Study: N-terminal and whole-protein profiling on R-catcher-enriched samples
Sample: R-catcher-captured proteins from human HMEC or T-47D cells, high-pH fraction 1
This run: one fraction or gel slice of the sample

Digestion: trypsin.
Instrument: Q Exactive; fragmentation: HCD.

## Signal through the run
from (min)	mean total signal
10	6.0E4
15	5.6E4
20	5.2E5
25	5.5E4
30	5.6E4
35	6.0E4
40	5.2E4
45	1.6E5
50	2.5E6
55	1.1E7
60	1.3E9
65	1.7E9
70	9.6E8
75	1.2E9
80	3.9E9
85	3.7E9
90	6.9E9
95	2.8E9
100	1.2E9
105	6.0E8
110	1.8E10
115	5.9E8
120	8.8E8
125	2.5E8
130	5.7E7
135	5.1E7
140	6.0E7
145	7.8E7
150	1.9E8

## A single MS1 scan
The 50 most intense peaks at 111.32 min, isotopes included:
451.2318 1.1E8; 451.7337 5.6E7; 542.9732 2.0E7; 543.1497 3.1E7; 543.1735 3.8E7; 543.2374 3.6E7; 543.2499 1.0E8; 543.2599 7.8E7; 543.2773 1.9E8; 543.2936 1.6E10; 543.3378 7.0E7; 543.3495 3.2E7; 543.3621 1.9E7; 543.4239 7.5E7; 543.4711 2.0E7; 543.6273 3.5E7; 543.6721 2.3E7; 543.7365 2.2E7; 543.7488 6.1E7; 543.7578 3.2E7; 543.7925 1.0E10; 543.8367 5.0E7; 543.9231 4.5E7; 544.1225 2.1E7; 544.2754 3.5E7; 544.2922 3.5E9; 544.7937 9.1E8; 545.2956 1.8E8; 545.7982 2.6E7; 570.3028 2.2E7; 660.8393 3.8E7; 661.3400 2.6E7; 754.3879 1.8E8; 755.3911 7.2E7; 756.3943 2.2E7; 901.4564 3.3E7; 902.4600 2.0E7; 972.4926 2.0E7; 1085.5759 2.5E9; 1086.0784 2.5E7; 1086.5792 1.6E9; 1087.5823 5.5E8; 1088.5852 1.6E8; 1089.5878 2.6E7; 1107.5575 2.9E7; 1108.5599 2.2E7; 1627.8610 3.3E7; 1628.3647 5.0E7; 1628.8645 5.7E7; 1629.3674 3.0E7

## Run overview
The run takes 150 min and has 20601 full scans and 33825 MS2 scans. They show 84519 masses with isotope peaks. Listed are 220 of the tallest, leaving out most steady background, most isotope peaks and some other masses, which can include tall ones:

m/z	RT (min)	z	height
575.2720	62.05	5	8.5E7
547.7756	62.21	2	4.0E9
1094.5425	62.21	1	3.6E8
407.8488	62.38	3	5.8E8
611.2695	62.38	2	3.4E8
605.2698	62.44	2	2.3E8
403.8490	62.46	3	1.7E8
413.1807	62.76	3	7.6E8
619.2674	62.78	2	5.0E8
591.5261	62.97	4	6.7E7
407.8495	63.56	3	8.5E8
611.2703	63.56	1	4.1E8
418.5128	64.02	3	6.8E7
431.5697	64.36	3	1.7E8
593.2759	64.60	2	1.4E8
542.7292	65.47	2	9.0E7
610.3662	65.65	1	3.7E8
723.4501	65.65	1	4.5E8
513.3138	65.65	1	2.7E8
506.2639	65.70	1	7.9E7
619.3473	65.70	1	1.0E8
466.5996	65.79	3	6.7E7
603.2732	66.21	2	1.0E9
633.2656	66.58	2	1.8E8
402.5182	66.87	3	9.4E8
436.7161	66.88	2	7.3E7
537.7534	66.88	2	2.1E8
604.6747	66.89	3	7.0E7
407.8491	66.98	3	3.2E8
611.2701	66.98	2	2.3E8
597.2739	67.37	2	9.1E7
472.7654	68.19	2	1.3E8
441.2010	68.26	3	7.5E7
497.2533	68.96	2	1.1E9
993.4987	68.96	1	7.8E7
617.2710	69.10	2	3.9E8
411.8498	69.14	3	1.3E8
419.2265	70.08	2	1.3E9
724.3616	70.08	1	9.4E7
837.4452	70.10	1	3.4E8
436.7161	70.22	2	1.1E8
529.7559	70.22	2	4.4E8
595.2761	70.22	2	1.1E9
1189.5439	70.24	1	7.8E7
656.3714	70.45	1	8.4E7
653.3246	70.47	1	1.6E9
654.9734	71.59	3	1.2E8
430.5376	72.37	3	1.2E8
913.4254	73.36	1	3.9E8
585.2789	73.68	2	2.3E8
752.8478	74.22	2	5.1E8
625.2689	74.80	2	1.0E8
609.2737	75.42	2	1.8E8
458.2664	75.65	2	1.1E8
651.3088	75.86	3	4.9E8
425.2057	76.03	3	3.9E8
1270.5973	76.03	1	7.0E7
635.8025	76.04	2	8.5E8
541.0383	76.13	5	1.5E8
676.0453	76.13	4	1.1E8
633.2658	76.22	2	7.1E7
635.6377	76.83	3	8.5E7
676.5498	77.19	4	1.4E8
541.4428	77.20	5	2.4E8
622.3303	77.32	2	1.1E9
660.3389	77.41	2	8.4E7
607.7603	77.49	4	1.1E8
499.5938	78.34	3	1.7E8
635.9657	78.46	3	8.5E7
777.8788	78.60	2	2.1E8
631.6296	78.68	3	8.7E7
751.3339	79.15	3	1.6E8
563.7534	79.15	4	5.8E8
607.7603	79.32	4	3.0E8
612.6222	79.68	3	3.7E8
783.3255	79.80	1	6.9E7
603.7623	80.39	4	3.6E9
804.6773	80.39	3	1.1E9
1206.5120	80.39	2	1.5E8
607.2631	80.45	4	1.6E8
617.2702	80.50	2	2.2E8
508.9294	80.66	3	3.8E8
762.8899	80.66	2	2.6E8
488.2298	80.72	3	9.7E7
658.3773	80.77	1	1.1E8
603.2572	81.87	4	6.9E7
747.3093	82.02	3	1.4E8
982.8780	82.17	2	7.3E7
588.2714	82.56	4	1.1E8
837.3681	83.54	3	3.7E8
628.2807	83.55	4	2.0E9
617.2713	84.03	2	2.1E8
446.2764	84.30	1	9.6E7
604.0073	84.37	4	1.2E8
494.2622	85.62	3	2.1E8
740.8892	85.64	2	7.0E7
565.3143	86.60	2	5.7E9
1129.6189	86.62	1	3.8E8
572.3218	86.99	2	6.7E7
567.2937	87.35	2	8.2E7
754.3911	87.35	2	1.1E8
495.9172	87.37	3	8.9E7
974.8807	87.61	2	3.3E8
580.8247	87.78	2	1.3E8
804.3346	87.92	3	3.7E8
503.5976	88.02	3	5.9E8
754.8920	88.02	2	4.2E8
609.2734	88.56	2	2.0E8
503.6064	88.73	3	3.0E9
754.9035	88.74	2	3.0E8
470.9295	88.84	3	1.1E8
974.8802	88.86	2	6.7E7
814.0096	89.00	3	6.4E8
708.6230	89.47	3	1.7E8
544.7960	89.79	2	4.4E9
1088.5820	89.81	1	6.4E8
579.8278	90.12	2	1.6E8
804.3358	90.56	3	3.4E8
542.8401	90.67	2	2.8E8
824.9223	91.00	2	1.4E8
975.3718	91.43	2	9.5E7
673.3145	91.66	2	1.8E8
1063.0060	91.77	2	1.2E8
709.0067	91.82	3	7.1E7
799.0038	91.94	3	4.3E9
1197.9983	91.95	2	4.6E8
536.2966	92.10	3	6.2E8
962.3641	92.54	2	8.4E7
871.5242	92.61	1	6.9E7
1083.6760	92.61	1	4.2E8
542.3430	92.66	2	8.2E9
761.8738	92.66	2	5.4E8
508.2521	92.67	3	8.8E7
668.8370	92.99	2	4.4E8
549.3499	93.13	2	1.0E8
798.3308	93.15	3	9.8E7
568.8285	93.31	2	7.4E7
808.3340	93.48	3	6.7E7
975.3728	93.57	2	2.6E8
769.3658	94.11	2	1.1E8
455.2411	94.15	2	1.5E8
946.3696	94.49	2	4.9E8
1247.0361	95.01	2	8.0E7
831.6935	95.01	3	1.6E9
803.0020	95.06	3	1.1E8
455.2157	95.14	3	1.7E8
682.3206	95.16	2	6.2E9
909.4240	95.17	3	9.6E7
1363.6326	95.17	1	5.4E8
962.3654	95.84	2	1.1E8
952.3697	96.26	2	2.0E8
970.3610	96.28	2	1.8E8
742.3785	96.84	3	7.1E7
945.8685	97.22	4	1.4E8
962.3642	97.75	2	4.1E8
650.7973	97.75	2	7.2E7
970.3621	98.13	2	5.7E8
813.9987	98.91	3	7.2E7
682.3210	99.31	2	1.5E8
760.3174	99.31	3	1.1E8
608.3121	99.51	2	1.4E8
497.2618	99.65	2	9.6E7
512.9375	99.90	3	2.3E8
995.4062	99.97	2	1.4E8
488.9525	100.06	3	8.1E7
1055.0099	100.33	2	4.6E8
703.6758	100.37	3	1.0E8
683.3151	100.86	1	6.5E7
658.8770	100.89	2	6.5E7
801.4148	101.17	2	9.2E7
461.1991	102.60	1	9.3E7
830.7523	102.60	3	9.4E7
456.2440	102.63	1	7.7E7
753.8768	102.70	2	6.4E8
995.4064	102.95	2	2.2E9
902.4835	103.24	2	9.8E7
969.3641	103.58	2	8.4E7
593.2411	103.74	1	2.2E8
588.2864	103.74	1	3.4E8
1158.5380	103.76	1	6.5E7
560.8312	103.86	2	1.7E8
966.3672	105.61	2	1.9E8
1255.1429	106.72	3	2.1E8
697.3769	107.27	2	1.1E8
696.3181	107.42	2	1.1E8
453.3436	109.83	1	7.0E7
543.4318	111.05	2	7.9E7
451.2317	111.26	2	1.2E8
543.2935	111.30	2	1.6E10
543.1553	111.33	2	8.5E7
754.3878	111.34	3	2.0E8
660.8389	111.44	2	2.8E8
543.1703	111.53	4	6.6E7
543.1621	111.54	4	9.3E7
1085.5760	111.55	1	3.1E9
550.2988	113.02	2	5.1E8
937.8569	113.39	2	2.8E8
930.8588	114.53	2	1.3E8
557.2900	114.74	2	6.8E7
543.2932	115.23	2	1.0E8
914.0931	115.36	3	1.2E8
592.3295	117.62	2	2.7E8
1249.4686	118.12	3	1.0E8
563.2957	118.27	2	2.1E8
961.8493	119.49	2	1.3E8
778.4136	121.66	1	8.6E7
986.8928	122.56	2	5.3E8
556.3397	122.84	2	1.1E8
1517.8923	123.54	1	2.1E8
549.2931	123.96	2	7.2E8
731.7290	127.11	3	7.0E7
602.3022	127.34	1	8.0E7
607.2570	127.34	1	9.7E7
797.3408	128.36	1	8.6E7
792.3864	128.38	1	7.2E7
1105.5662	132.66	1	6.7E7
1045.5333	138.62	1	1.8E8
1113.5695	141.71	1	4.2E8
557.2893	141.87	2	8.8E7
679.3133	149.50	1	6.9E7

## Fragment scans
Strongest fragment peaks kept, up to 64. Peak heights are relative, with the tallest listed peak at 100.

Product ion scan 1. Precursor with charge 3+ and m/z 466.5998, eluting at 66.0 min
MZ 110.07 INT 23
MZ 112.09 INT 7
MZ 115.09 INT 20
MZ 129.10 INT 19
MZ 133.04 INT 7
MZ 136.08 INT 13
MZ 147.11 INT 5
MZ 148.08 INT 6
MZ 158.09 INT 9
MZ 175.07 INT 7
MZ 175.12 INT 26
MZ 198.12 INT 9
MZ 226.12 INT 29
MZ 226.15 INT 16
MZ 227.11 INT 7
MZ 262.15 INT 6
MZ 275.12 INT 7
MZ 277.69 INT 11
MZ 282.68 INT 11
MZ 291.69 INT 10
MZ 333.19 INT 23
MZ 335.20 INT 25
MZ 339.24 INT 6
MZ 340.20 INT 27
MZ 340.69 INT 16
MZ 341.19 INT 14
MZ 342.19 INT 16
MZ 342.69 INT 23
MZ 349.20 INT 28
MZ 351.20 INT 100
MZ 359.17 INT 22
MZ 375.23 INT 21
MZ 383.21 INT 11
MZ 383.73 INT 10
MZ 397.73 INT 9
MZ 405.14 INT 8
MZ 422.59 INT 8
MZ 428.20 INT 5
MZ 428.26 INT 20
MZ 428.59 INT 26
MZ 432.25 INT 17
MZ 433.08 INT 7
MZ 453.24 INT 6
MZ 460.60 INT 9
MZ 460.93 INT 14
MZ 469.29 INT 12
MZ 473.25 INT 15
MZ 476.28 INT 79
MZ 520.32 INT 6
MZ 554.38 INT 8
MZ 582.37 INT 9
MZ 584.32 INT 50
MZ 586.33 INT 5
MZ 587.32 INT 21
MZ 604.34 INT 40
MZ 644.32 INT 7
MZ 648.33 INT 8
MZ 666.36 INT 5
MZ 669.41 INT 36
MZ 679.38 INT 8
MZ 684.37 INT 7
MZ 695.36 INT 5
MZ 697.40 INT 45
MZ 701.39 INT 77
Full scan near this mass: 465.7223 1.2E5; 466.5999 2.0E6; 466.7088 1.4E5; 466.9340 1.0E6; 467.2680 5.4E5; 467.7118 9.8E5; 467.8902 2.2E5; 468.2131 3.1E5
Fragment ions: y1 +R 175.12 | y2 +S 262.15 | y3 +L 375.23 | y4 +T 476.28 | y5 +Q 604.34 | y6 +P 701.39 | y6 2+ 351.20 | y9 2+ +PKL 520.32 | y11 3+ +SR 428.26 | b3 +DSR 359.17 | b5 +PK 584.32 | b6 +L 697.40 | b6 2+ 349.20 | b7 2+ +P 397.73 | y1-NH3 158.09 | y5-H2O 586.33 | y5-NH3 587.32 | y6-NH3 684.37 | y6-H2O 2+ 342.19 | y6-NH3 2+ 342.69 | b6-H2O 679.38 | b6-H2O 2+ 340.20 | b8-NH3 2+ 453.24 | a2 175.07 | a6 669.41 | p-H2O 3+ 460.60 | p-NH3 3+ 460.93 | internal PQ-CO 198.12 | internal PQ 226.12 | internal PK 226.15 | internal PKL 339.24 | internal SRPK 469.29 | imm R-NH3 112.09 | y11 3+ isotope 428.59
What it could be: {"DSRPKLPQTLSR": 0.99}

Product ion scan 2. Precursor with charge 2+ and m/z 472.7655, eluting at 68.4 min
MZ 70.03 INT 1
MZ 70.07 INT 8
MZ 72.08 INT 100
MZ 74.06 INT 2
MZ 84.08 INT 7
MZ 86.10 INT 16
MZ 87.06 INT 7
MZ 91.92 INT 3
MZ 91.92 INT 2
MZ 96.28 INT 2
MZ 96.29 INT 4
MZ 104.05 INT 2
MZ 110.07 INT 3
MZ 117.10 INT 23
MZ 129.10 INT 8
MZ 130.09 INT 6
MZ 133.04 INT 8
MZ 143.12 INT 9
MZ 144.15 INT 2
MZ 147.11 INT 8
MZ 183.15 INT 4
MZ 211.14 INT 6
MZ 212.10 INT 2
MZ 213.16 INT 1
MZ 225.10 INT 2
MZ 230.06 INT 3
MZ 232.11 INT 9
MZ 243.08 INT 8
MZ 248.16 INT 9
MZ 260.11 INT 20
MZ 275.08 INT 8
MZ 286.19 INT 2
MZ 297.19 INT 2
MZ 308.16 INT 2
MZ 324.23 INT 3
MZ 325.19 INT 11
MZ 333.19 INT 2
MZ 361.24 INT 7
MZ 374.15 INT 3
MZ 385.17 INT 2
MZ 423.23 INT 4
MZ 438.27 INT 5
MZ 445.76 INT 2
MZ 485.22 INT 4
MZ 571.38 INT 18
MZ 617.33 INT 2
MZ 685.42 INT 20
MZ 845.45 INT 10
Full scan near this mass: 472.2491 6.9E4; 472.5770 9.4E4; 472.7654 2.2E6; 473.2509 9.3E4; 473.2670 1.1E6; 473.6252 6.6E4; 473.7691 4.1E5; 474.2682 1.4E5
Fragment ions: y1 +K 147.11 | y2 +T 248.16 | y3 +I 361.24 | y5 +PI 571.38 | y5 2+ 286.19 | y6 +N 685.42 | y7 +C(cam) 845.45 | y7 2+ 423.23 | b2 +VC(cam) 260.11 | b3 +N 374.15 | y1-H2O 129.10 | y1-NH3 130.09 | a2 232.11 | internal PI-CO 183.15 | internal PI 211.14 | internal NP 212.10 | internal C(cam)N 275.08 | internal PII 324.23 | internal NPI 325.19 | internal NPII 438.27 | internal C(cam)NPI 485.22 | imm P 70.07 | imm V 72.08 | imm T 74.06 | imm K-NH3 84.08 | imm L/I 86.10 | imm N 87.06 | imm C(cam) 133.04
What it could be: {"VC(cam)NPIITK": 0.99}

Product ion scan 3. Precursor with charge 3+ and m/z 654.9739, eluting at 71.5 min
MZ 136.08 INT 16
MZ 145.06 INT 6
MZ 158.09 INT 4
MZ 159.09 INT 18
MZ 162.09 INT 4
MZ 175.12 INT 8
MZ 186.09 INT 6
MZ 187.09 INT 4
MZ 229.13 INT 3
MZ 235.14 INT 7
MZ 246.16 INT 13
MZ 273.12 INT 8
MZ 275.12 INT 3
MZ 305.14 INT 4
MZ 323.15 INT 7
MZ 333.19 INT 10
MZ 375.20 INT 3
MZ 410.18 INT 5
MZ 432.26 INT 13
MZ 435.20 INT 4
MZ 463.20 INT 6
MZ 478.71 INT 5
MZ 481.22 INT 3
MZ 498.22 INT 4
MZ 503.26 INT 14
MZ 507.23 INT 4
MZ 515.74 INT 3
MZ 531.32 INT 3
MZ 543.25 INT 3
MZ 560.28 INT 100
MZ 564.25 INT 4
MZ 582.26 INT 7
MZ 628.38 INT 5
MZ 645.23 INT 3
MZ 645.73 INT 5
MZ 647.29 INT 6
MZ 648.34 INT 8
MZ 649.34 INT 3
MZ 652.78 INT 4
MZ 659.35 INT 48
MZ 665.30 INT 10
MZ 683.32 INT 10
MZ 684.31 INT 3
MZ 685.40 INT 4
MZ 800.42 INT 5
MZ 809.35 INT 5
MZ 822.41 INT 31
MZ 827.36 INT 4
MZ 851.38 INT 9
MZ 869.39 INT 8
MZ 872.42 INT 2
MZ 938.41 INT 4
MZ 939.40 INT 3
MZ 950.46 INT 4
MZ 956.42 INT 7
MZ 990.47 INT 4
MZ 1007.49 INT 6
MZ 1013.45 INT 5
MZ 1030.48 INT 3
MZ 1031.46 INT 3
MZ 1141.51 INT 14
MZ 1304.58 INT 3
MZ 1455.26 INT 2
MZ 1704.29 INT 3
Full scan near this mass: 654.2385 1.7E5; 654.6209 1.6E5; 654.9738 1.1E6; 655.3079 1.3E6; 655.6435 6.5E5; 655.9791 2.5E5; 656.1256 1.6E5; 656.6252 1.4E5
Fragment ions: y1 +R 175.12 | y2 +A 246.16 | y3 +E 375.20 | y5 +GA 503.26 | y6 +G 560.28 | y7 +V 659.35 | y8 +Y 822.41 | y9 +Q 950.46 | y10 +G 1007.49 | b2 +NA 186.09 | b3 +H 323.15 | b4 +S 410.18 | b5 +A 481.22 | b6 +T 582.26 | b7 +T 683.32 | b8 +W 869.39 | b8 2+ 435.20 | b9 +S 956.42 | b9 2+ 478.71 | b10 +G 1013.45 | b11 +Q 1141.51 | b12 2+ +Y 652.78 | y2-NH3 229.13 | y6-NH3 543.25 | y10-NH3 990.47 | b3-H2O 305.14 | b5-H2O 463.20 | b6-H2O 564.25 | b7-H2O 665.30 | b8-H2O 851.38 | b9-H2O 938.41 | b9-NH3 939.40 | b10-H2O 2+ 498.22 | a2 158.09 | internal SG 145.06 | internal SGQ 273.12 | imm Y 136.08 | imm W 159.09
What it could be: {"NAHSATTWSGQYVGGAEAR": 0.99}

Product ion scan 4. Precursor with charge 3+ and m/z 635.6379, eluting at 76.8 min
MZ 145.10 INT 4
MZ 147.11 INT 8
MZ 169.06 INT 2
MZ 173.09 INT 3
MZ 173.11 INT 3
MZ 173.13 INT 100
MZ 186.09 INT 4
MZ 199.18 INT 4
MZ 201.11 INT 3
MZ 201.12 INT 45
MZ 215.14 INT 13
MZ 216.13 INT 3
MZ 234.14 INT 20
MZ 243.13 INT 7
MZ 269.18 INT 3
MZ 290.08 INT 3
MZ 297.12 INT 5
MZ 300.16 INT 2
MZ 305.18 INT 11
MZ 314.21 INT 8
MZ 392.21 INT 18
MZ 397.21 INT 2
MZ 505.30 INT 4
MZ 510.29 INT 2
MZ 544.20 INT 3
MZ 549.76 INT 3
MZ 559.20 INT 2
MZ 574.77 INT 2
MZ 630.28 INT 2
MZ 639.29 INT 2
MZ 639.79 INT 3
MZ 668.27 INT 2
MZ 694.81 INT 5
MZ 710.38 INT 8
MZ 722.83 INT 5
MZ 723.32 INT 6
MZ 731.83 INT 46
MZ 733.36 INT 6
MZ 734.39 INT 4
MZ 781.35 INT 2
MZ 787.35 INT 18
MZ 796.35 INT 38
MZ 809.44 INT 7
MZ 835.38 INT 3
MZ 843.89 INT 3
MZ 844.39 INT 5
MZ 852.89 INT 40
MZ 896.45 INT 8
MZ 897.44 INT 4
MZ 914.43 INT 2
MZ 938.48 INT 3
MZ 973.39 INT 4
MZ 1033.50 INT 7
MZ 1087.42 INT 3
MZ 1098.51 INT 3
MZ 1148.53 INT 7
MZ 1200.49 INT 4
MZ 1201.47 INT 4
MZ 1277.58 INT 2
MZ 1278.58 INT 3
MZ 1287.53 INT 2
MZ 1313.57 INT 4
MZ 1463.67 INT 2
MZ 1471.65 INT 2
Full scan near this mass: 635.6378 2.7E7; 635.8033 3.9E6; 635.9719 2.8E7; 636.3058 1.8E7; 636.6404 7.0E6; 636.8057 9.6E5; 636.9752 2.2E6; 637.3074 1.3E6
Fragment ions: y1 +K 147.11 | y2 +S 234.14 | y3 +A 305.18 | y4 +S 392.21 | y5 +L 505.30 | y8 +YNN 896.45 | y9 +H 1033.50 | y10 +D 1148.53 | y10 2+ 574.77 | y11 +E 1277.58 | y11 2+ 639.29 | y13 2+ +GQ 731.83 | y14 2+ +E 796.35 | y15 2+ +L 852.89 | b2 +SL 201.12 | b3 +L 314.21 | y2-H2O 216.13 | y11-H2O 2+ 630.28 | y12-NH3 2+ 694.81 | y13-H2O 2+ 722.83 | y13-NH3 2+ 723.32 | y14-H2O 2+ 787.35 | y15-H2O 2+ 843.89 | y15-NH3 2+ 844.39 | a2 173.13 | internal GQ 186.09 | internal LE-CO 215.14 | internal LE 243.13 | internal LEG 300.16 | y11 2+ isotope 639.79 | y11 isotope 1278.58
What it could be: {"SLLEGQEDHYNNLSASK": 0.99}

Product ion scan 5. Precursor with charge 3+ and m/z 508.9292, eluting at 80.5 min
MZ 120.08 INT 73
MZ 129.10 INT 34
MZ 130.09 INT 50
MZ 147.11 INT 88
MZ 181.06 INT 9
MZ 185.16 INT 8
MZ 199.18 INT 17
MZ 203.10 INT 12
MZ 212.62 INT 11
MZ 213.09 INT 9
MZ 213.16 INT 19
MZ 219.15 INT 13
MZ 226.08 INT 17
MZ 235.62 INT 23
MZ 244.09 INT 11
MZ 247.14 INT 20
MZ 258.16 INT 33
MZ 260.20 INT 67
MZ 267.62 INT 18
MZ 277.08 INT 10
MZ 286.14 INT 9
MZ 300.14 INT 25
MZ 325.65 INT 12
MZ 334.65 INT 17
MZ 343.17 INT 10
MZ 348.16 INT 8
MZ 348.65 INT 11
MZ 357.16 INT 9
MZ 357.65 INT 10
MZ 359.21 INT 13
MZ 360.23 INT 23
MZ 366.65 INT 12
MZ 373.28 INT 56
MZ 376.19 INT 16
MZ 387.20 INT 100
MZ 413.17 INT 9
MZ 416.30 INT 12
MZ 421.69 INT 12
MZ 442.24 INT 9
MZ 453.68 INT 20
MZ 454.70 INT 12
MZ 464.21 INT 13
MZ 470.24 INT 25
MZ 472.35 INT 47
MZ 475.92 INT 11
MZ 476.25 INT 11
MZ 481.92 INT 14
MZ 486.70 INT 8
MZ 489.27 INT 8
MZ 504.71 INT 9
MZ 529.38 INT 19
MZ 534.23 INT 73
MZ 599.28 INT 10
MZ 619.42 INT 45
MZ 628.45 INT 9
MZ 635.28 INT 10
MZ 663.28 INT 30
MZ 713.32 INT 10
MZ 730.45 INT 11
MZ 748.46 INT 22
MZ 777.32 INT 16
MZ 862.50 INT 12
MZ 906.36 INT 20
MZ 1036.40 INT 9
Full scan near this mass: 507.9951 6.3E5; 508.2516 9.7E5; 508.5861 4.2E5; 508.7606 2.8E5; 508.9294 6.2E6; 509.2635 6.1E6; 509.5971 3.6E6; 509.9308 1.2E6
Fragment ions: y1 +K 147.11 | y2 +I 260.20 | y3 +L 373.28 | y4 +V 472.35 | y5 +F 619.42 | y6 +E 748.46 | y7 +N 862.50 | b2 +RT 258.16 | b3 +E 387.20 | b4 +M(ox) 534.23 | b4 2+ 267.62 | b5 +E 663.28 | b6 +N 777.32 | b7 +E 906.36 | b7 2+ 453.68 | y1-H2O 129.10 | y1-NH3 130.09 | y6-H2O 730.45 | b5-CH4SO 599.28 | b6-CH4SO 713.32 | b8-NH3 1036.40 | a3 359.21 | a5 635.28 | internal VL-CO 185.16 | internal VL 213.16 | internal FV-CO 219.15 | internal EN-H2O 226.08 | internal EN 244.09 | internal FV 247.14 | internal EM(ox) 277.08 | internal FVL 360.23 | internal EFV 376.19 | internal EFVL 489.27 | imm F 120.08
What it could be: {"RTEM(ox)ENEFVLIK": 0.99}

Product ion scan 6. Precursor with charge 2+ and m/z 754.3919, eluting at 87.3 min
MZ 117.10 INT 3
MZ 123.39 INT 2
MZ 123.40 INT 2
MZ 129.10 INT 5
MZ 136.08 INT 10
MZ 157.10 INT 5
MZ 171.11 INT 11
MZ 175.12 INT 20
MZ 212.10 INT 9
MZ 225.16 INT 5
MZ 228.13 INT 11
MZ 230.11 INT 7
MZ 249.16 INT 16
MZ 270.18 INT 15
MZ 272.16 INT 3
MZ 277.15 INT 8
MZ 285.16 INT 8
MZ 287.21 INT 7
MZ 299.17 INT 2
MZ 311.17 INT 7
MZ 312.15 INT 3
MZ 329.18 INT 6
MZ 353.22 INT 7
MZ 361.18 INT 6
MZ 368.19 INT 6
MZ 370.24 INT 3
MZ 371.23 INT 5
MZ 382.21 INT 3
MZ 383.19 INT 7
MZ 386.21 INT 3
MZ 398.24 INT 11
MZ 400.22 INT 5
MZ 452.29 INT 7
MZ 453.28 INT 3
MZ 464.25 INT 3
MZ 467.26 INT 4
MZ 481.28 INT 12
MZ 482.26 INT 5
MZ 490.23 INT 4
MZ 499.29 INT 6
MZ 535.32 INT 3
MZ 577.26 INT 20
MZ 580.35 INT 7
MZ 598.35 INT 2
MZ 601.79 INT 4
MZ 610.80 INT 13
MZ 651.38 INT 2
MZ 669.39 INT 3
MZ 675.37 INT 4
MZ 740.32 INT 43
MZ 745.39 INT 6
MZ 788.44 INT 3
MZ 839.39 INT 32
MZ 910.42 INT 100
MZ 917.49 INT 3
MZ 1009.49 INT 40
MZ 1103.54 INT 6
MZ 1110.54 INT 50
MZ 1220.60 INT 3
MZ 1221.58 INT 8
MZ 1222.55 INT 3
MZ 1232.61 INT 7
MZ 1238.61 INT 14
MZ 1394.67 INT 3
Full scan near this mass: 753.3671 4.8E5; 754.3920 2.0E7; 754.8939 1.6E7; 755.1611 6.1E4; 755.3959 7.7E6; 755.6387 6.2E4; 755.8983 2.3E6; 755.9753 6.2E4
Fragment ions: y1 +R 175.12 | y3 +AD 361.18 | y4 +E 490.23 | y5 +S 577.26 | y6 +Y 740.32 | y7 +V 839.39 | y8 +A 910.42 | y9 +V 1009.49 | y10 +T 1110.54 | y11 +Q 1238.61 | b2 +LG 171.11 | b3 +V 270.18 | b4 +Q 398.24 | b5 +T 499.29 | b6 +V 598.35 | b7 +A 669.39 | y11-H2O 1220.60 | y11-NH3 1221.58 | y11-H2O 2+ 610.80 | b5-H2O 481.28 | b5-NH3 482.26 | b6-H2O 580.35 | b7-H2O 651.38 | a4 370.24 | p-H2O 2+ 745.39 | internal GV-CO 129.10 | internal GV 157.10 | internal QT-H2O 212.10 | internal VQ 228.13 | internal QT 230.11 | internal TVA 272.16 | internal GVQ 285.16 | internal VQT-H2O 311.17 | internal VQT 329.18 | internal TVAV 371.23 | internal GVQT 386.21 | internal QTVA 400.22 | imm Y 136.08
What it could be: {"LGVQTVAVYSEADR": 0.99}

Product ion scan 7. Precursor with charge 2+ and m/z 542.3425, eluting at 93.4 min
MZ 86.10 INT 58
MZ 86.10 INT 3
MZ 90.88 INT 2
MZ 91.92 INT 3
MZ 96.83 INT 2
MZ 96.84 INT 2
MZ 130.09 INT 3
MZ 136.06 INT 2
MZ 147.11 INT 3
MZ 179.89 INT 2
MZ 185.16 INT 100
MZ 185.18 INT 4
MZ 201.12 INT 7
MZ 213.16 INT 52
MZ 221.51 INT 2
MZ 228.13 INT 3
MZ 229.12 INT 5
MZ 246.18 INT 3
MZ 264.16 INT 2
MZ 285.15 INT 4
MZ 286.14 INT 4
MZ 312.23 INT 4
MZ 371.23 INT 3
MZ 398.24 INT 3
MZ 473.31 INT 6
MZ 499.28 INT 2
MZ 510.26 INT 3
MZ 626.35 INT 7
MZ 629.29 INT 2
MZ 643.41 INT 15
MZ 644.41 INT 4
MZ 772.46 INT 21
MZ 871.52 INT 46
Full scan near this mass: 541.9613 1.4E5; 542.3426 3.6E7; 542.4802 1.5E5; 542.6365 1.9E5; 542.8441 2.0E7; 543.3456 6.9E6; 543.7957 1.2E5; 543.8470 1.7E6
Fragment ions: y1 +K 147.11 | y5 473.31 | y8 +IGE 772.46 | y9 +V 871.52 | b2 +VL 213.16 | b3 +V 312.23 | y1-NH3 130.09 | a2 185.16 | imm L/I 86.10
What it could be: {"VLVIGELGVGK": 0.75}

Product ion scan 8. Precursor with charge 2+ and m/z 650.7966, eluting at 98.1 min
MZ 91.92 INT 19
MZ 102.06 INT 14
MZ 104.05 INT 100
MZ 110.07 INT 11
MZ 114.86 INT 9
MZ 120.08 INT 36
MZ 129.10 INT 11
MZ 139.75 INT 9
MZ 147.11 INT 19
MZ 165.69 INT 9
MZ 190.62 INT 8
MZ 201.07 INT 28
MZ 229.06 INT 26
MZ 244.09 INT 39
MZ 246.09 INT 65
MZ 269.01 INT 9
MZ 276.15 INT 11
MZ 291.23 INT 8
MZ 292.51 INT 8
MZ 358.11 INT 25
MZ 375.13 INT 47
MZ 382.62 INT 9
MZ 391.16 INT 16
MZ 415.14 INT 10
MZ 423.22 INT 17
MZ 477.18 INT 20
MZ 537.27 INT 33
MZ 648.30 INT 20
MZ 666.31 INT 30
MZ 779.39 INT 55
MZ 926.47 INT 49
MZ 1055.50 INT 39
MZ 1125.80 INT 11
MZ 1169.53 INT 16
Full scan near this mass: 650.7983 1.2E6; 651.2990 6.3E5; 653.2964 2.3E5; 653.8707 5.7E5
Fragment ions: y1 +K 147.11 | y2 +E 276.15 | y3 +F 423.22 | y4 +N 537.27 | y5 +E 666.31 | y6 +L 779.39 | y7 +F 926.47 | y8 +E 1055.50 | y9 +N 1169.53 | b2 +MN 246.09 | b3 +E 375.13 | y1-H2O 129.10 | y5-H2O 648.30 | b2-NH3 229.06 | b3-NH3 358.11 | internal NE 244.09 | internal NEF 391.16 | imm E 102.06 | imm M 104.05 | imm F 120.08
What it could be: {"MNEFLENFEK": 0.99}

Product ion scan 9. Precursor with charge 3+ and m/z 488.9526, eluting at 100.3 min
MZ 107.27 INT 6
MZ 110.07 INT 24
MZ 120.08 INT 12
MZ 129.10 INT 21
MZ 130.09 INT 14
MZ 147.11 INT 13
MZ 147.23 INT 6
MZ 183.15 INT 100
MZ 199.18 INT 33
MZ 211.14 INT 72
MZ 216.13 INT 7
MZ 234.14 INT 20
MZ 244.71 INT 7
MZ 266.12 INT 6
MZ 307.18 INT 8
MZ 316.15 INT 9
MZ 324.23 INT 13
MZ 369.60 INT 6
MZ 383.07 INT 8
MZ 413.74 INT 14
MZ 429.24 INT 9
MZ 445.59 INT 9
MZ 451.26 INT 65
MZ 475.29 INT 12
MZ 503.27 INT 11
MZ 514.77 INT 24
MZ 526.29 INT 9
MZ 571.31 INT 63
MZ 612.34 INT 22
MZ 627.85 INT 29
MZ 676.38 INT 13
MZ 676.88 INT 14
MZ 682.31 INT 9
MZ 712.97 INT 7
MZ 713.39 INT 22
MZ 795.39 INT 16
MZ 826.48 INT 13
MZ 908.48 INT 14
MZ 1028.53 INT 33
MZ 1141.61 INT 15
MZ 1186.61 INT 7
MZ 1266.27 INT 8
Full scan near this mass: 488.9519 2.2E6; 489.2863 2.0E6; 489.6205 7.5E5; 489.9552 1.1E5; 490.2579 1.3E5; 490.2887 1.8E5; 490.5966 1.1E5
Fragment ions: y1 +K 147.11 | y2 +S 234.14 | y4 +QI 475.29 | y5 +H 612.34 | y6 +T 713.39 | y7 +L 826.48 | y7 2+ 413.74 | y9 +SD 1028.53 | y9 2+ 514.77 | y10 +L 1141.61 | y10 2+ 571.31 | y11 2+ +L 627.85 | y12 2+ +P 676.38 | y12 3+ 451.26 | b2 +IP 211.14 | b3 +L 324.23 | y1-H2O 129.10 | y1-NH3 130.09 | y2-H2O 216.13 | a2 183.15 | internal HQ 266.12 | internal LSD 316.15 | imm H 110.07 | y12 2+ isotope 676.88
What it could be: {"IPLLSDLTHQISK": 0.99}

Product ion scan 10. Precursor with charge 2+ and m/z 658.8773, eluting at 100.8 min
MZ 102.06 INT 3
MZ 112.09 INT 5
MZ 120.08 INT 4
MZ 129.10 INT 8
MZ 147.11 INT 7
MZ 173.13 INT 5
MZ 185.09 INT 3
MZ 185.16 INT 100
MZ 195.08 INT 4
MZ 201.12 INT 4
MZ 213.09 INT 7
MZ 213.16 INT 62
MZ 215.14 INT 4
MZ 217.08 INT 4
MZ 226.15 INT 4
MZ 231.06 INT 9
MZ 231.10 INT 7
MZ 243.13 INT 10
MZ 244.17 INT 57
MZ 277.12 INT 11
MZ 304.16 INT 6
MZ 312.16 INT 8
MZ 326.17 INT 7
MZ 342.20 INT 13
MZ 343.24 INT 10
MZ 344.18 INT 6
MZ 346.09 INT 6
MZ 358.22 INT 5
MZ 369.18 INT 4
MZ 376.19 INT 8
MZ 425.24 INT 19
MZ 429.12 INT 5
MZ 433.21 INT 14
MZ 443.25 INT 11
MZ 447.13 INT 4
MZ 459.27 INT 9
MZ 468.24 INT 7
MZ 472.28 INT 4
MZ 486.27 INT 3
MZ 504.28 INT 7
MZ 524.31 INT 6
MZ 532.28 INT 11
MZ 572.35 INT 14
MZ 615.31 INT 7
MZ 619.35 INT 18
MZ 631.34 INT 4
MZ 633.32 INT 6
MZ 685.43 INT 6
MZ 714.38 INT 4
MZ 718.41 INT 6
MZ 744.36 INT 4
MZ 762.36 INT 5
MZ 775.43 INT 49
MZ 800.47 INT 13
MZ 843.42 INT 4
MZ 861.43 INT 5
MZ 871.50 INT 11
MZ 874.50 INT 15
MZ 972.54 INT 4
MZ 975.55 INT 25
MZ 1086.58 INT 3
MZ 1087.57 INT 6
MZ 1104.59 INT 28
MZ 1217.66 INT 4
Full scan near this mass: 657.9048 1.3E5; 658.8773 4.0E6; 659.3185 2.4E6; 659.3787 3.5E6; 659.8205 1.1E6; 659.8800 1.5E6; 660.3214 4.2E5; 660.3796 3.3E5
Fragment ions: y1 +K 147.11 | y2 +P 244.17 | y3 +V 343.24 | y4 +E 472.28 | y5 +F 619.35 | y6 +V 718.41 | y7 +G 775.43 | y8 +V 874.50 | y9 +T 975.55 | y10 +E 1104.59 | b2 +VL 213.16 | b3 +E 342.20 | b4 +T 443.25 | y1-H2O 129.10 | y2-H2O 226.15 | y10-H2O 1086.58 | y10-NH3 1087.57 | b4-H2O 425.24 | b5-H2O 524.31 | a2 185.16 | internal TV-CO 173.13 | internal TV 201.12 | internal ET-H2O 213.09 | internal LE-CO 215.14 | internal ET 231.10 | internal LE 243.13 | internal FE 277.12 | internal GVF 304.16 | internal LET 344.18 | internal VFE 376.19 | internal GVFE 433.21 | imm E 102.06 | imm F 120.08
What it could be: {"VLETVGVFEVPK": 0.99}

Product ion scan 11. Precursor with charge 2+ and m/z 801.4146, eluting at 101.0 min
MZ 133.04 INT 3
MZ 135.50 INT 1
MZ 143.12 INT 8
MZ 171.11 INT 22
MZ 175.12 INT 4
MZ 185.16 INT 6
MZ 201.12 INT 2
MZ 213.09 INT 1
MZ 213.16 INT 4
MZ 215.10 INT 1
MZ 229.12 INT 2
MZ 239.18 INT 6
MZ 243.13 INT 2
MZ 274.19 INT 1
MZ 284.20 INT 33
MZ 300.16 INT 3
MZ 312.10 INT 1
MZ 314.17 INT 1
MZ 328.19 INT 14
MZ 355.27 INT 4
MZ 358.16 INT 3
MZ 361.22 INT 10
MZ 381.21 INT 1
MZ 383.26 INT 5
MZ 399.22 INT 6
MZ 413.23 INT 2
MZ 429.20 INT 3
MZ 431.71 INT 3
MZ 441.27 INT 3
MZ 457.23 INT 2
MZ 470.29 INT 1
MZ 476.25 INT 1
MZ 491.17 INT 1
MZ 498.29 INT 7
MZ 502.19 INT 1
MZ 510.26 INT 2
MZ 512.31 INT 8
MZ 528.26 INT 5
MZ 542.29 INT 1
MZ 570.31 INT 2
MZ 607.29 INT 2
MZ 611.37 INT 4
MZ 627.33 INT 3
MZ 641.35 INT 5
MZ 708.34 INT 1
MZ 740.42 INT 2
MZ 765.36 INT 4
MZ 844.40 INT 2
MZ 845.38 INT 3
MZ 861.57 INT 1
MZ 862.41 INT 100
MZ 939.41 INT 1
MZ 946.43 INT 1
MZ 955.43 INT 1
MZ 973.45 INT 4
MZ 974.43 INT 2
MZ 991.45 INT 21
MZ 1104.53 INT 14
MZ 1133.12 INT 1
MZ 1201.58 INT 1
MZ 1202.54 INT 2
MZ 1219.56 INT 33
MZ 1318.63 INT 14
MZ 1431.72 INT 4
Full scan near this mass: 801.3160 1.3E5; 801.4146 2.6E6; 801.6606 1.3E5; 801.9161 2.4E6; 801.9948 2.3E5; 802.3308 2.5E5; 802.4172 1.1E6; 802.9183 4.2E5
Fragment ions: y1 +R 175.12 | y2 +V 274.19 | y3 +S 361.22 | y4 +D 476.25 | y5 +M 607.29 | y6 +T 708.34 | y7 +G 765.36 | y8 +P 862.41 | y8 2+ 431.71 | y9 +E 991.45 | y10 +L 1104.53 | y11 +D 1219.56 | y12 +V 1318.63 | y13 +L 1431.72 | b2 +AV 171.11 | b3 +L 284.20 | b4 +V 383.26 | b5 +D 498.29 | b6 +L 611.37 | b7 +E 740.42 | y8-H2O 844.40 | y8-NH3 845.38 | y9-H2O 973.45 | y9-NH3 974.43 | y11-NH3 1202.54 | a2 143.12 | a4 355.27 | a5 470.29 | internal VL-CO 185.16 | internal DL-CO 201.12 | internal VL 213.16 | internal VD 215.10 | internal DL 229.12 | internal LE 243.13 | internal LVD 328.19 | internal DLE 358.16 | internal LVDL 441.27 | internal VDLE 457.23 | internal PGTMD 502.19
What it could be: {"AVLVDLEPGTMDSVR": 0.99}

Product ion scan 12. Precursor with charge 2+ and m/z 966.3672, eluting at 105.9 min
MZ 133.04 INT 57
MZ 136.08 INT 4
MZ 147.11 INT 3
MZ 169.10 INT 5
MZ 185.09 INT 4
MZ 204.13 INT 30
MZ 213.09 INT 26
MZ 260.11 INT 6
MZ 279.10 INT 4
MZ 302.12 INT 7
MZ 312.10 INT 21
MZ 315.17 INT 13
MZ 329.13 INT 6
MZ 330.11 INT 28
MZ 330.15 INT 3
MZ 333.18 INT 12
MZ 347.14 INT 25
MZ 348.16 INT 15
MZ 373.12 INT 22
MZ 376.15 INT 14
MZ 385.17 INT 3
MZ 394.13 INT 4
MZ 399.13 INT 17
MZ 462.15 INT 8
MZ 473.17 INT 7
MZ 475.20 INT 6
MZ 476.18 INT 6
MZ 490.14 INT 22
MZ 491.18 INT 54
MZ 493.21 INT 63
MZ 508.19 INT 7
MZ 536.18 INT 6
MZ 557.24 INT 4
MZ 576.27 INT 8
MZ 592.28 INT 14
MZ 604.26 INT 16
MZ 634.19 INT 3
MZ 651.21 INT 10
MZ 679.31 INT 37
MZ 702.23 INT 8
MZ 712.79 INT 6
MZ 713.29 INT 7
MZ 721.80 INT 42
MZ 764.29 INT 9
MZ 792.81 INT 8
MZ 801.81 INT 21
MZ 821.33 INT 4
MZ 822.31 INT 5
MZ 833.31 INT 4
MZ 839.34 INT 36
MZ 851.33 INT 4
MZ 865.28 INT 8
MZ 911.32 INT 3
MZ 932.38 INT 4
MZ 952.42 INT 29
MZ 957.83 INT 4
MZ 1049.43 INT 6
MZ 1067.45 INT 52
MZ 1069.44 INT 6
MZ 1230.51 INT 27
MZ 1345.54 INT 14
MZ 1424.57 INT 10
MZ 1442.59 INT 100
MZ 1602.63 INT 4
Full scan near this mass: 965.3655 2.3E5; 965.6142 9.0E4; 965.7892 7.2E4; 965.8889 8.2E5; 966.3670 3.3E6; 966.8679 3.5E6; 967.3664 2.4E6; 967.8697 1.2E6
Fragment ions: y1 +K 147.11 | y2 +G 204.13 | y3 +E 333.18 | y4 +C(cam) 493.21 | y5 +V 592.28 | y6 +S 679.31 | y7 +C(cam) 839.34 | y8 +L 952.42 | y9 +D 1067.45 | y10 +Y 1230.51 | y11 +D 1345.54 | y12 +P 1442.59 | y12 2+ 721.80 | y13 +C(cam) 1602.63 | y13 2+ 801.81 | b3 +C(pyrocam)SV 330.11 | b4 +C(cam) 490.14 | b6 +PD 702.23 | b7 +Y 865.28 | y3-H2O 315.17 | y4-H2O 475.20 | y4-NH3 476.18 | y7-H2O 821.33 | y7-NH3 822.31 | y9-H2O 1049.43 | y12-H2O 1424.57 | y12-H2O 2+ 712.79 | y12-NH3 2+ 713.29 | y13-H2O 2+ 792.81 | b3-H2O 312.10 | a3 302.12 | a4 462.15 | internal PD-CO 185.09 | internal PD 213.09 | internal VC(cam) 260.11 | internal DY 279.10 | internal SVC(cam)-H2O 329.13 | internal SVC(cam) 347.14 | internal C(cam)PD 373.12 | internal PDY 376.15 | internal DYD 394.13 | internal PDYD 491.18 | internal C(cam)PDY 536.18 | internal PDYDL 604.26 | internal PDYDLC(cam) 764.29 | imm C(cam) 133.04 | imm Y 136.08
What it could be: {"C(pyrocam)SVC(cam)PDYDLC(cam)SVC(cam)EGK": 0.70}

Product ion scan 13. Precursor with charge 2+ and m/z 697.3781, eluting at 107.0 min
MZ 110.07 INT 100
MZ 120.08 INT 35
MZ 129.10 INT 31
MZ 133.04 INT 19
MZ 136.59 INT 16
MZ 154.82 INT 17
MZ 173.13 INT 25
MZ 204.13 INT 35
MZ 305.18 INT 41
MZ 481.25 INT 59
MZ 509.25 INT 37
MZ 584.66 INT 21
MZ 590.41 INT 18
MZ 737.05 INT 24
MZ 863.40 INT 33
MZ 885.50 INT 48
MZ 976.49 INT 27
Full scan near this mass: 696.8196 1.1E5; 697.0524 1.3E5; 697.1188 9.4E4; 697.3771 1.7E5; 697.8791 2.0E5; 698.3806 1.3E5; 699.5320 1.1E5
Fragment ions: y2 +GK 204.13 | y3 +T 305.18 | y8 885.50 | b4 509.25 | b7 +PEQ 863.40 | b8 +L 976.49 | y1-H2O 129.10 | a4 481.25 | imm H 110.07 | imm F 120.08
What it could be: {"(pyro)-QLFHPEQLITGK": 0.80, "(pyro)-QIFHPEQLITGK": 0.10}

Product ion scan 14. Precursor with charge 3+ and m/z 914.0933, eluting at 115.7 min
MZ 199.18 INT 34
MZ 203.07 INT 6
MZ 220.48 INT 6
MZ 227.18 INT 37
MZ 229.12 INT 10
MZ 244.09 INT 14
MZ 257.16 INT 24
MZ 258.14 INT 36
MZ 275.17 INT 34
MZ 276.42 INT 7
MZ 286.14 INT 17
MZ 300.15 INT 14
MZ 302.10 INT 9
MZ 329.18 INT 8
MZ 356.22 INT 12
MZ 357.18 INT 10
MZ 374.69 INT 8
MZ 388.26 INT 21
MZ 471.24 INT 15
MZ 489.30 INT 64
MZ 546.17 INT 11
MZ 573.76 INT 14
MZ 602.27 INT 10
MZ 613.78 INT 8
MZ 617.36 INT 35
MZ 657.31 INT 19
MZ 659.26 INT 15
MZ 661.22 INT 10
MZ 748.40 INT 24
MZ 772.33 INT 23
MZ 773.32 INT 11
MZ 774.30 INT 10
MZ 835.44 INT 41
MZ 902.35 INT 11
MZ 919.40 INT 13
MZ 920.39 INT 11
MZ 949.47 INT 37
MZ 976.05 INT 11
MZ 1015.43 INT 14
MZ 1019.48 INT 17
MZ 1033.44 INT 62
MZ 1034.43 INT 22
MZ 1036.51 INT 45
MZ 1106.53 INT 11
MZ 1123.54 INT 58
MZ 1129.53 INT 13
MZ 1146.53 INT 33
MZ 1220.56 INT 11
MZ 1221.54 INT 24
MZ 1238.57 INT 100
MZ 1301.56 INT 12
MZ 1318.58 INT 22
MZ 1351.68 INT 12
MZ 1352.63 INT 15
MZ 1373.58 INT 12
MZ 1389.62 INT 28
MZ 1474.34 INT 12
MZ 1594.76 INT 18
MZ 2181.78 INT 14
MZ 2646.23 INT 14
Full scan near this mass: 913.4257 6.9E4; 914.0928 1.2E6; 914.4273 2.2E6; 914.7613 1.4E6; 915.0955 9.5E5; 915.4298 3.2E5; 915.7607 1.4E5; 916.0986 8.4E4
Fragment ions: y2 +QK 275.17 | y3 +I 388.26 | y4 +T 489.30 | y5 +Q 617.36 | y6 +M 748.40 | y7 +S 835.44 | y8 +N 949.47 | y9 +S 1036.51 | y10 +S 1123.54 | y11 +D 1238.57 | b2 +LL 227.18 | b3 +E 356.22 | b4 +D 471.24 | b6 +GE 657.31 | b7 +D 772.33 | b8 +F 919.40 | b9 +N 1033.44 | b10 +L 1146.53 | b12 +GD 1318.58 | b13 +A 1389.62 | y2-H2O 257.16 | y2-NH3 258.14 | y9-NH3 1019.48 | y11-H2O 1220.56 | y11-NH3 1221.54 | b9-H2O 1015.43 | b12-NH3 1301.56 | a2 199.18 | internal DS 203.07 | internal LD 229.12 | internal GDA 244.09 | internal LGD 286.14 | internal DAL 300.15 | internal EDG 302.10 | internal LGDA 357.18
What it could be: {"LLEDGEDFNLGDALDSSNSMQTIQK": 0.99}

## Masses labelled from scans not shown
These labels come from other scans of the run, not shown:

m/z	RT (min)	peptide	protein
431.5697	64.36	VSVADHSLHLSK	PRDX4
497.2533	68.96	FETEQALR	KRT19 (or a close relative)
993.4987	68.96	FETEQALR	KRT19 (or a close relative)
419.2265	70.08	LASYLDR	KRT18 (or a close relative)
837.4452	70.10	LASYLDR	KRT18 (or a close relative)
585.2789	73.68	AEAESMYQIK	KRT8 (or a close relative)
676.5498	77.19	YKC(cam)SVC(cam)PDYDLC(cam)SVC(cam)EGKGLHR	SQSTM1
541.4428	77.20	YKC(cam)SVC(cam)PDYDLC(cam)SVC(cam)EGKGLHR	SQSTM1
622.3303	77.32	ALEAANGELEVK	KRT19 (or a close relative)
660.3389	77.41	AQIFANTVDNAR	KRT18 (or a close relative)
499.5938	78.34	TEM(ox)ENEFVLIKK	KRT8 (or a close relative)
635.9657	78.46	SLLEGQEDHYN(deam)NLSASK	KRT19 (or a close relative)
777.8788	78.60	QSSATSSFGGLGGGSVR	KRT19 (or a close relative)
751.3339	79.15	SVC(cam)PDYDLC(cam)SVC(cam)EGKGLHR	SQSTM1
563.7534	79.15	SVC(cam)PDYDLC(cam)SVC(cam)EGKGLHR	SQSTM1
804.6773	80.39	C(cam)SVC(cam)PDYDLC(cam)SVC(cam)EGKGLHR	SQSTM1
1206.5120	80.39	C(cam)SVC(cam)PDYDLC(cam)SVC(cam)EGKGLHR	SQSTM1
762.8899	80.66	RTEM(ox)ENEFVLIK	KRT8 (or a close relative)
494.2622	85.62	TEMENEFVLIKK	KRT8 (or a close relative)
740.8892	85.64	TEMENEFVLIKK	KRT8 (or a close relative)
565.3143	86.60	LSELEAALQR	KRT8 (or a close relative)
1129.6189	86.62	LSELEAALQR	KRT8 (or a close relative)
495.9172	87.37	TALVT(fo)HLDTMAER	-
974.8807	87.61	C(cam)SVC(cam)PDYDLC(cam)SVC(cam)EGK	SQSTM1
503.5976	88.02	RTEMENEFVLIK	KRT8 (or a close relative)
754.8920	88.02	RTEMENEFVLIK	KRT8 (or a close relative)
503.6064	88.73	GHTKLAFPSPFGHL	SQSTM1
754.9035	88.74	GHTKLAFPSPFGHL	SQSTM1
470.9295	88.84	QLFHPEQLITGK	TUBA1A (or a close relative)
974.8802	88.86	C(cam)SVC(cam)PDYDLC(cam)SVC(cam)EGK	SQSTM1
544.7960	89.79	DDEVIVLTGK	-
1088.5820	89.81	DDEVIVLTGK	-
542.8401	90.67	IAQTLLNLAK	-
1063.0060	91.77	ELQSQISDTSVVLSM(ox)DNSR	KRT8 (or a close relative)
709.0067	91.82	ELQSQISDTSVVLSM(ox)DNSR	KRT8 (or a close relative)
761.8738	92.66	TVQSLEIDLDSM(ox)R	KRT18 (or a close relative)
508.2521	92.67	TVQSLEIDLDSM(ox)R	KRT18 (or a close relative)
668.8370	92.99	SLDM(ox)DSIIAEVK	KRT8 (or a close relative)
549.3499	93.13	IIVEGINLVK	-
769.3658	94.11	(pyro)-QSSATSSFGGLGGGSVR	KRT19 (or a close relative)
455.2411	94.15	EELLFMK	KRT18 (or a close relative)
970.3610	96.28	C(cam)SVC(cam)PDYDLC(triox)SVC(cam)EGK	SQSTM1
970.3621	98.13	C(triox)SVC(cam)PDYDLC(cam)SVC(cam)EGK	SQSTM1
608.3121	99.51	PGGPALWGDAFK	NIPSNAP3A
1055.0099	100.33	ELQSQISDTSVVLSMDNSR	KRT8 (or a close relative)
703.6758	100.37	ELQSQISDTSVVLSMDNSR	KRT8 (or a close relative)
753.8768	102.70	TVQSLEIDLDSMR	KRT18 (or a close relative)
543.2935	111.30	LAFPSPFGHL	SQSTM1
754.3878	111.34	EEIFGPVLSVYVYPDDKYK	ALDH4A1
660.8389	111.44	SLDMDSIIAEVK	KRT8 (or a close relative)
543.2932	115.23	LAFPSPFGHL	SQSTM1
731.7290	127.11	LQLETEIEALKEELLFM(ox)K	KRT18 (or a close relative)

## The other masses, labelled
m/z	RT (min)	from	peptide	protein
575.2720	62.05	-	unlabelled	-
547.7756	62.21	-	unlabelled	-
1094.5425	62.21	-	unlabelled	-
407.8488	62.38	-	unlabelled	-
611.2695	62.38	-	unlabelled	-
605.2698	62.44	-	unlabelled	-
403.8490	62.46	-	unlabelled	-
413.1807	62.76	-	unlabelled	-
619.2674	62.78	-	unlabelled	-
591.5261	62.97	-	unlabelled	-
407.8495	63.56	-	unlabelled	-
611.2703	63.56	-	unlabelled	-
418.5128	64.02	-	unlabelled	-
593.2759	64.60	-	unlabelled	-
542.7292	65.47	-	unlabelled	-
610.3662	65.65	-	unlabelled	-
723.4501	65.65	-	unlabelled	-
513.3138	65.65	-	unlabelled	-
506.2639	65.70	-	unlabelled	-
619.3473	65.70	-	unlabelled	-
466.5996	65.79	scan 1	DSRPKLPQTLSR	AGR2
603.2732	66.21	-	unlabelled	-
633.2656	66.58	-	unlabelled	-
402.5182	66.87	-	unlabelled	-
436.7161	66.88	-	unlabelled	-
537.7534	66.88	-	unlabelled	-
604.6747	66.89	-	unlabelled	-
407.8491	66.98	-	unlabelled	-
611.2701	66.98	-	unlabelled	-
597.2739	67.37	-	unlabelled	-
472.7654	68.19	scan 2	VC(cam)NPIITK	HSPA8
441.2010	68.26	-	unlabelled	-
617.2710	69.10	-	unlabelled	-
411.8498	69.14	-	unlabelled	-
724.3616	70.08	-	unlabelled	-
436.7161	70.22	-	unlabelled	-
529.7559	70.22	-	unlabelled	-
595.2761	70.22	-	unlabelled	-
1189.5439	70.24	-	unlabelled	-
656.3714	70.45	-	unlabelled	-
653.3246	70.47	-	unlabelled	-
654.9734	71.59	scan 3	NAHSATTWSGQYVGGAEAR	Streptavidin (P22629) of Streptomyces avidinii, a contaminant
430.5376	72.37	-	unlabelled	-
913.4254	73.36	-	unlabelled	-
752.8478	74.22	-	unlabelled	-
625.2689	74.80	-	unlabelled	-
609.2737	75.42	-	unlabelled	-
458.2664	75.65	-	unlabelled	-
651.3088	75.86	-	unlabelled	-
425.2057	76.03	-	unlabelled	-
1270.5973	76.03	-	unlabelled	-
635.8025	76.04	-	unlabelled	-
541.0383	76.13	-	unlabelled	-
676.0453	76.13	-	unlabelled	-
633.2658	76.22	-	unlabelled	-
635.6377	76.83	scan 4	SLLEGQEDHYNNLSASK	KRT19 (or a close relative)
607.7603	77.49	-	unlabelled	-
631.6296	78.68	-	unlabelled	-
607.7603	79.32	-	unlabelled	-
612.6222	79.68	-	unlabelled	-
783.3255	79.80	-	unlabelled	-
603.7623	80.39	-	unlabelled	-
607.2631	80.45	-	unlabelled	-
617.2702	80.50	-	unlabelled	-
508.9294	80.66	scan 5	RTEM(ox)ENEFVLIK	KRT8 (or a close relative)
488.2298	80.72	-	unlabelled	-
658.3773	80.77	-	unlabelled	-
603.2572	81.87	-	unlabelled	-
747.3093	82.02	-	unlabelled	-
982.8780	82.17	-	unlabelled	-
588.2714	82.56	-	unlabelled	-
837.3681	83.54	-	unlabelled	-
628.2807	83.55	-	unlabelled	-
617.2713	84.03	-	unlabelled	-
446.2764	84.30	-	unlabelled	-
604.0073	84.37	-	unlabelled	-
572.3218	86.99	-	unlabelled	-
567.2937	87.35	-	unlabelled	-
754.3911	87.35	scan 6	LGVQTVAVYSEADR	MCCC1
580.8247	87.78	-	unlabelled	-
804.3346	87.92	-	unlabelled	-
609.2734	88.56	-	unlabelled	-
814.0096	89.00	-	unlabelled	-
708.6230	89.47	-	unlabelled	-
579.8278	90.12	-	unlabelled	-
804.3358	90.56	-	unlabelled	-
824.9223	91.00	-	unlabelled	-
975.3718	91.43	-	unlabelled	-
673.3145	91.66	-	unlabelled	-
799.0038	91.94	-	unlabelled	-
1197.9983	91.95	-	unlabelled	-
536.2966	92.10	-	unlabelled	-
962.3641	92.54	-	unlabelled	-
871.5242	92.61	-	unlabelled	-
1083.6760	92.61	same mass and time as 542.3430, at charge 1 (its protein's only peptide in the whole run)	VLVIGELGVGK (uncertain)	RAB32, if the peptide is right (rests on one peptide)
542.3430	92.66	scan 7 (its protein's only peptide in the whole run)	VLVIGELGVGK (uncertain)	RAB32, if the peptide is right (rests on one peptide)
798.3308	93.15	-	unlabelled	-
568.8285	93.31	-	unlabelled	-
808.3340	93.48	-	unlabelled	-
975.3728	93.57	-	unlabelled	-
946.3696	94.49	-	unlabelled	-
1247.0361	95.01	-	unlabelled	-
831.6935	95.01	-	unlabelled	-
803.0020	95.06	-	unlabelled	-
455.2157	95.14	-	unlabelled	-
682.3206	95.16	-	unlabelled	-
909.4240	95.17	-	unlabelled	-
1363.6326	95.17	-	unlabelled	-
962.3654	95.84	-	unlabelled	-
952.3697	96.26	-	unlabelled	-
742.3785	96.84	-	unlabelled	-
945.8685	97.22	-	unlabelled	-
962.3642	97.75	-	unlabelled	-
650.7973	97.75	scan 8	MNEFLENFEK	NIPSNAP3A
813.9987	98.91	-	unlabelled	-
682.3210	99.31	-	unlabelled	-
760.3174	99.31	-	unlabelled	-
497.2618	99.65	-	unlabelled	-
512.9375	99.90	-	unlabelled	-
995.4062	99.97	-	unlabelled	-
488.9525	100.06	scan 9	IPLLSDLTHQISK	PRDX4
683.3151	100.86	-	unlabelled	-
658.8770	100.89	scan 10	VLETVGVFEVPK	POLDIP2
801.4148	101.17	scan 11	AVLVDLEPGTMDSVR	TUBB4B (or a close relative)
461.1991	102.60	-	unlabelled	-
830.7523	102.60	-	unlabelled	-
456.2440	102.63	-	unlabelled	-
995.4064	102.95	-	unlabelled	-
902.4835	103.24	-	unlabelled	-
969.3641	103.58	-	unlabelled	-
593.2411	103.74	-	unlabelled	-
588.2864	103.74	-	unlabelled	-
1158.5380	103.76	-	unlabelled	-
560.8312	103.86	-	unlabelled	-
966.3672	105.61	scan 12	C(pyrocam)SVC(cam)PDYDLC(cam)SVC(cam)EGK (uncertain)	SQSTM1, if the peptide is right
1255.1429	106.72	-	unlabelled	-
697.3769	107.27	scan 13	(pyro)-QLFHPEQLITGK (I or L uncertain)	TUBA1A (or a close relative)
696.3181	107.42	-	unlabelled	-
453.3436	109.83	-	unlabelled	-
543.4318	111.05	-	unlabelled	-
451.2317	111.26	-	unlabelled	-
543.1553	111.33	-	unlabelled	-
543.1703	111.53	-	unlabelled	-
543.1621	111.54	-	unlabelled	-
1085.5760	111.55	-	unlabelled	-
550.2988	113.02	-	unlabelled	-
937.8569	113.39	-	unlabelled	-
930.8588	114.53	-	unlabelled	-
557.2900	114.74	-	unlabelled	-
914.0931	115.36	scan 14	LLEDGEDFNLGDALDSSNSMQTIQK	KRT18 (or a close relative)
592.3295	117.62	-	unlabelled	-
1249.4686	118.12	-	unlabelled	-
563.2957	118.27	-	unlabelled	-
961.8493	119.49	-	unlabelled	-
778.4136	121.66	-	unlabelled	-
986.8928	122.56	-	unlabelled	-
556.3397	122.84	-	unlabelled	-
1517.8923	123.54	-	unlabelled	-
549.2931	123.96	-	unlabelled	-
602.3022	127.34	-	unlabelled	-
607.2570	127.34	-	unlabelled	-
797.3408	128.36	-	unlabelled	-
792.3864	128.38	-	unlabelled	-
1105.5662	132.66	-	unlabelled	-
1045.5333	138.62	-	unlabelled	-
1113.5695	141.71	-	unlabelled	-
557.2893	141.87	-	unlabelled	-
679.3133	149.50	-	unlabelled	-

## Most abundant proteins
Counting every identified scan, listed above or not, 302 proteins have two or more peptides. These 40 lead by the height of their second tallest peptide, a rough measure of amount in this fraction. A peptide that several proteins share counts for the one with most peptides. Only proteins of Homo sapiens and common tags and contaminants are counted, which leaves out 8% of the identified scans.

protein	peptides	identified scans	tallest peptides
Sequestosome-1 (SQSTM1, Q13501)	23	210	1.6E10 3.0E9 1.1E9
Keratin, type I cytoskeletal 19 (KRT19, P08727)	29	55	1.1E9 1.1E9 2.1E8
Keratin, type I cytoskeletal 18 (KRT18, P05783)	24	79	1.3E9 6.4E8 1.5E8
Keratin, type II cytoskeletal 8 (KRT8, P05787)	31	177	5.7E9 5.9E8 4.6E8
Trypsin (P00761, Sus scrofa), a common contaminant	6	13	3.0E8 1.1E8 6.6E6
Peroxiredoxin-4 (PRDX4, Q13162)	3	7	1.7E8 8.1E7 2.2E6
Protein NipSnap homolog 3A (NIPSNAP3A, Q9UFN0)	4	8	1.4E8 7.2E7 5.2E6
Methylcrotonoyl-CoA carboxylase subunit alpha, mitochondrial (MCCC1, Q96RQ3)	8	14	1.1E8 5.1E7 5.1E7
Tubulin alpha-1A chain (TUBA1A, Q71U36) (or a close relative)	7	12	1.1E8 4.7E7 6.5E6
Anterior gradient protein 2 homolog (AGR2, O95994)	9	22	6.7E7 4.0E7 3.4E7
Heat shock 70 kDa protein 1A (HSPA1A, P0DMV8)	10	16	5.3E7 3.7E7 1.8E7
Ferrochelatase, mitochondrial (FECH, P22830)	5	11	3.4E7 3.3E7 1.4E7
Heat shock cognate 71 kDa protein (HSPA8, P11142)	12	14	1.3E8 3.1E7 2.7E7
Tubulin beta-4B chain (TUBB4B, P68371) (or a close relative)	5	22	9.2E7 2.8E7 7.9E6
Acetyl-CoA carboxylase 1 (ACACA, Q13085)	12	16	5.8E7 2.7E7 2.7E7
Streptavidin (P22629, Streptomyces avidinii), a common contaminant	5	12	1.2E8 1.7E7 3.5E6
Propionyl-CoA carboxylase beta chain, mitochondrial (PCCB, P05166)	4	4	1.6E7 1.5E7 3.2E6
Large ribosomal subunit protein mL40 (MRPL40, Q9NQ50)	3	4	1.8E7 1.5E7 9.2E6
Endoplasmic reticulum chaperone BiP (HSPA5, P11021)	9	11	5.2E7 1.4E7 1.3E7
Keratin, type I cytoskeletal 9 (KRT9, P35527), a common contaminant	7	11	1.6E7 9.7E6 4.2E6
Heterogeneous nuclear ribonucleoprotein M (HNRNPM, P52272)	5	6	1.1E7 8.4E6 8.3E6
Catenin delta-1 (CTNND1, O60716)	4	5	3.0E7 8.4E6 8.3E5
Delta-1-pyrroline-5-carboxylate dehydrogenase, mitochondrial (ALDH4A1, P30038)	6	6	2.0E8 8.2E6 7.4E6
Bifunctional phosphoribosylaminoimidazole carboxylase/phosphoribosylaminoimidazole succinocarboxamide synthetase (PAICS, P22234)	4	5	8.0E6 7.9E6 7.1E6
Pyruvate carboxylase, mitochondrial (PC, P11498)	5	9	2.7E7 7.6E6 3.4E6
Methylcrotonoyl-CoA carboxylase beta chain, mitochondrial (MCCC2, Q9HCC0)	9	10	7.8E6 6.8E6 3.8E6
Propionyl-CoA carboxylase alpha chain, mitochondrial (PCCA, P05165)	4	5	7.4E6 6.5E6 4.4E6
Ubiquitin carboxyl-terminal hydrolase 7 (USP7, Q93009)	5	7	7.5E6 6.2E6 2.0E6
Large ribosomal subunit protein bL32m (MRPL32, Q9BYC8)	2	5	1.1E7 6.0E6
60 kDa heat shock protein, mitochondrial (HSPD1, P10809)	4	4	7.5E6 5.9E6 9.7E5
Large ribosomal subunit protein uL15m (MRPL15, Q9P015)	5	6	7.3E6 5.8E6 2.9E6
Transferrin receptor protein 1 (TFRC, P02786)	2	3	6.9E6 5.7E6
Small ribosomal subunit protein eS12 (RPS12, P25398)	2	2	1.0E7 5.7E6
Heat shock protein HSP 90-beta (HSP90AB1, P08238) (or a close relative)	5	5	1.1E7 5.4E6 3.6E6
Poly(rC)-binding protein 2 (PCBP2, Q15366)	2	2	8.2E6 5.4E6
Large ribosomal subunit protein mL48 (MRPL48, Q96GC5)	2	5	1.4E7 5.1E6
Neuroblast differentiation-associated protein AHNAK (AHNAK, Q09666)	13	16	1.5E7 4.8E6 4.6E6
Single-stranded DNA-binding protein, mitochondrial (SSBP1, Q04837)	4	5	1.1E7 4.7E6 9.6E5
Septin-7 (SEPTIN7, Q16181)	3	5	5.1E6 4.7E6 8.2E5
Heterogeneous nuclear ribonucleoproteins C1/C2 (HNRNPC, P07910)	2	5	7.3E6 4.4E6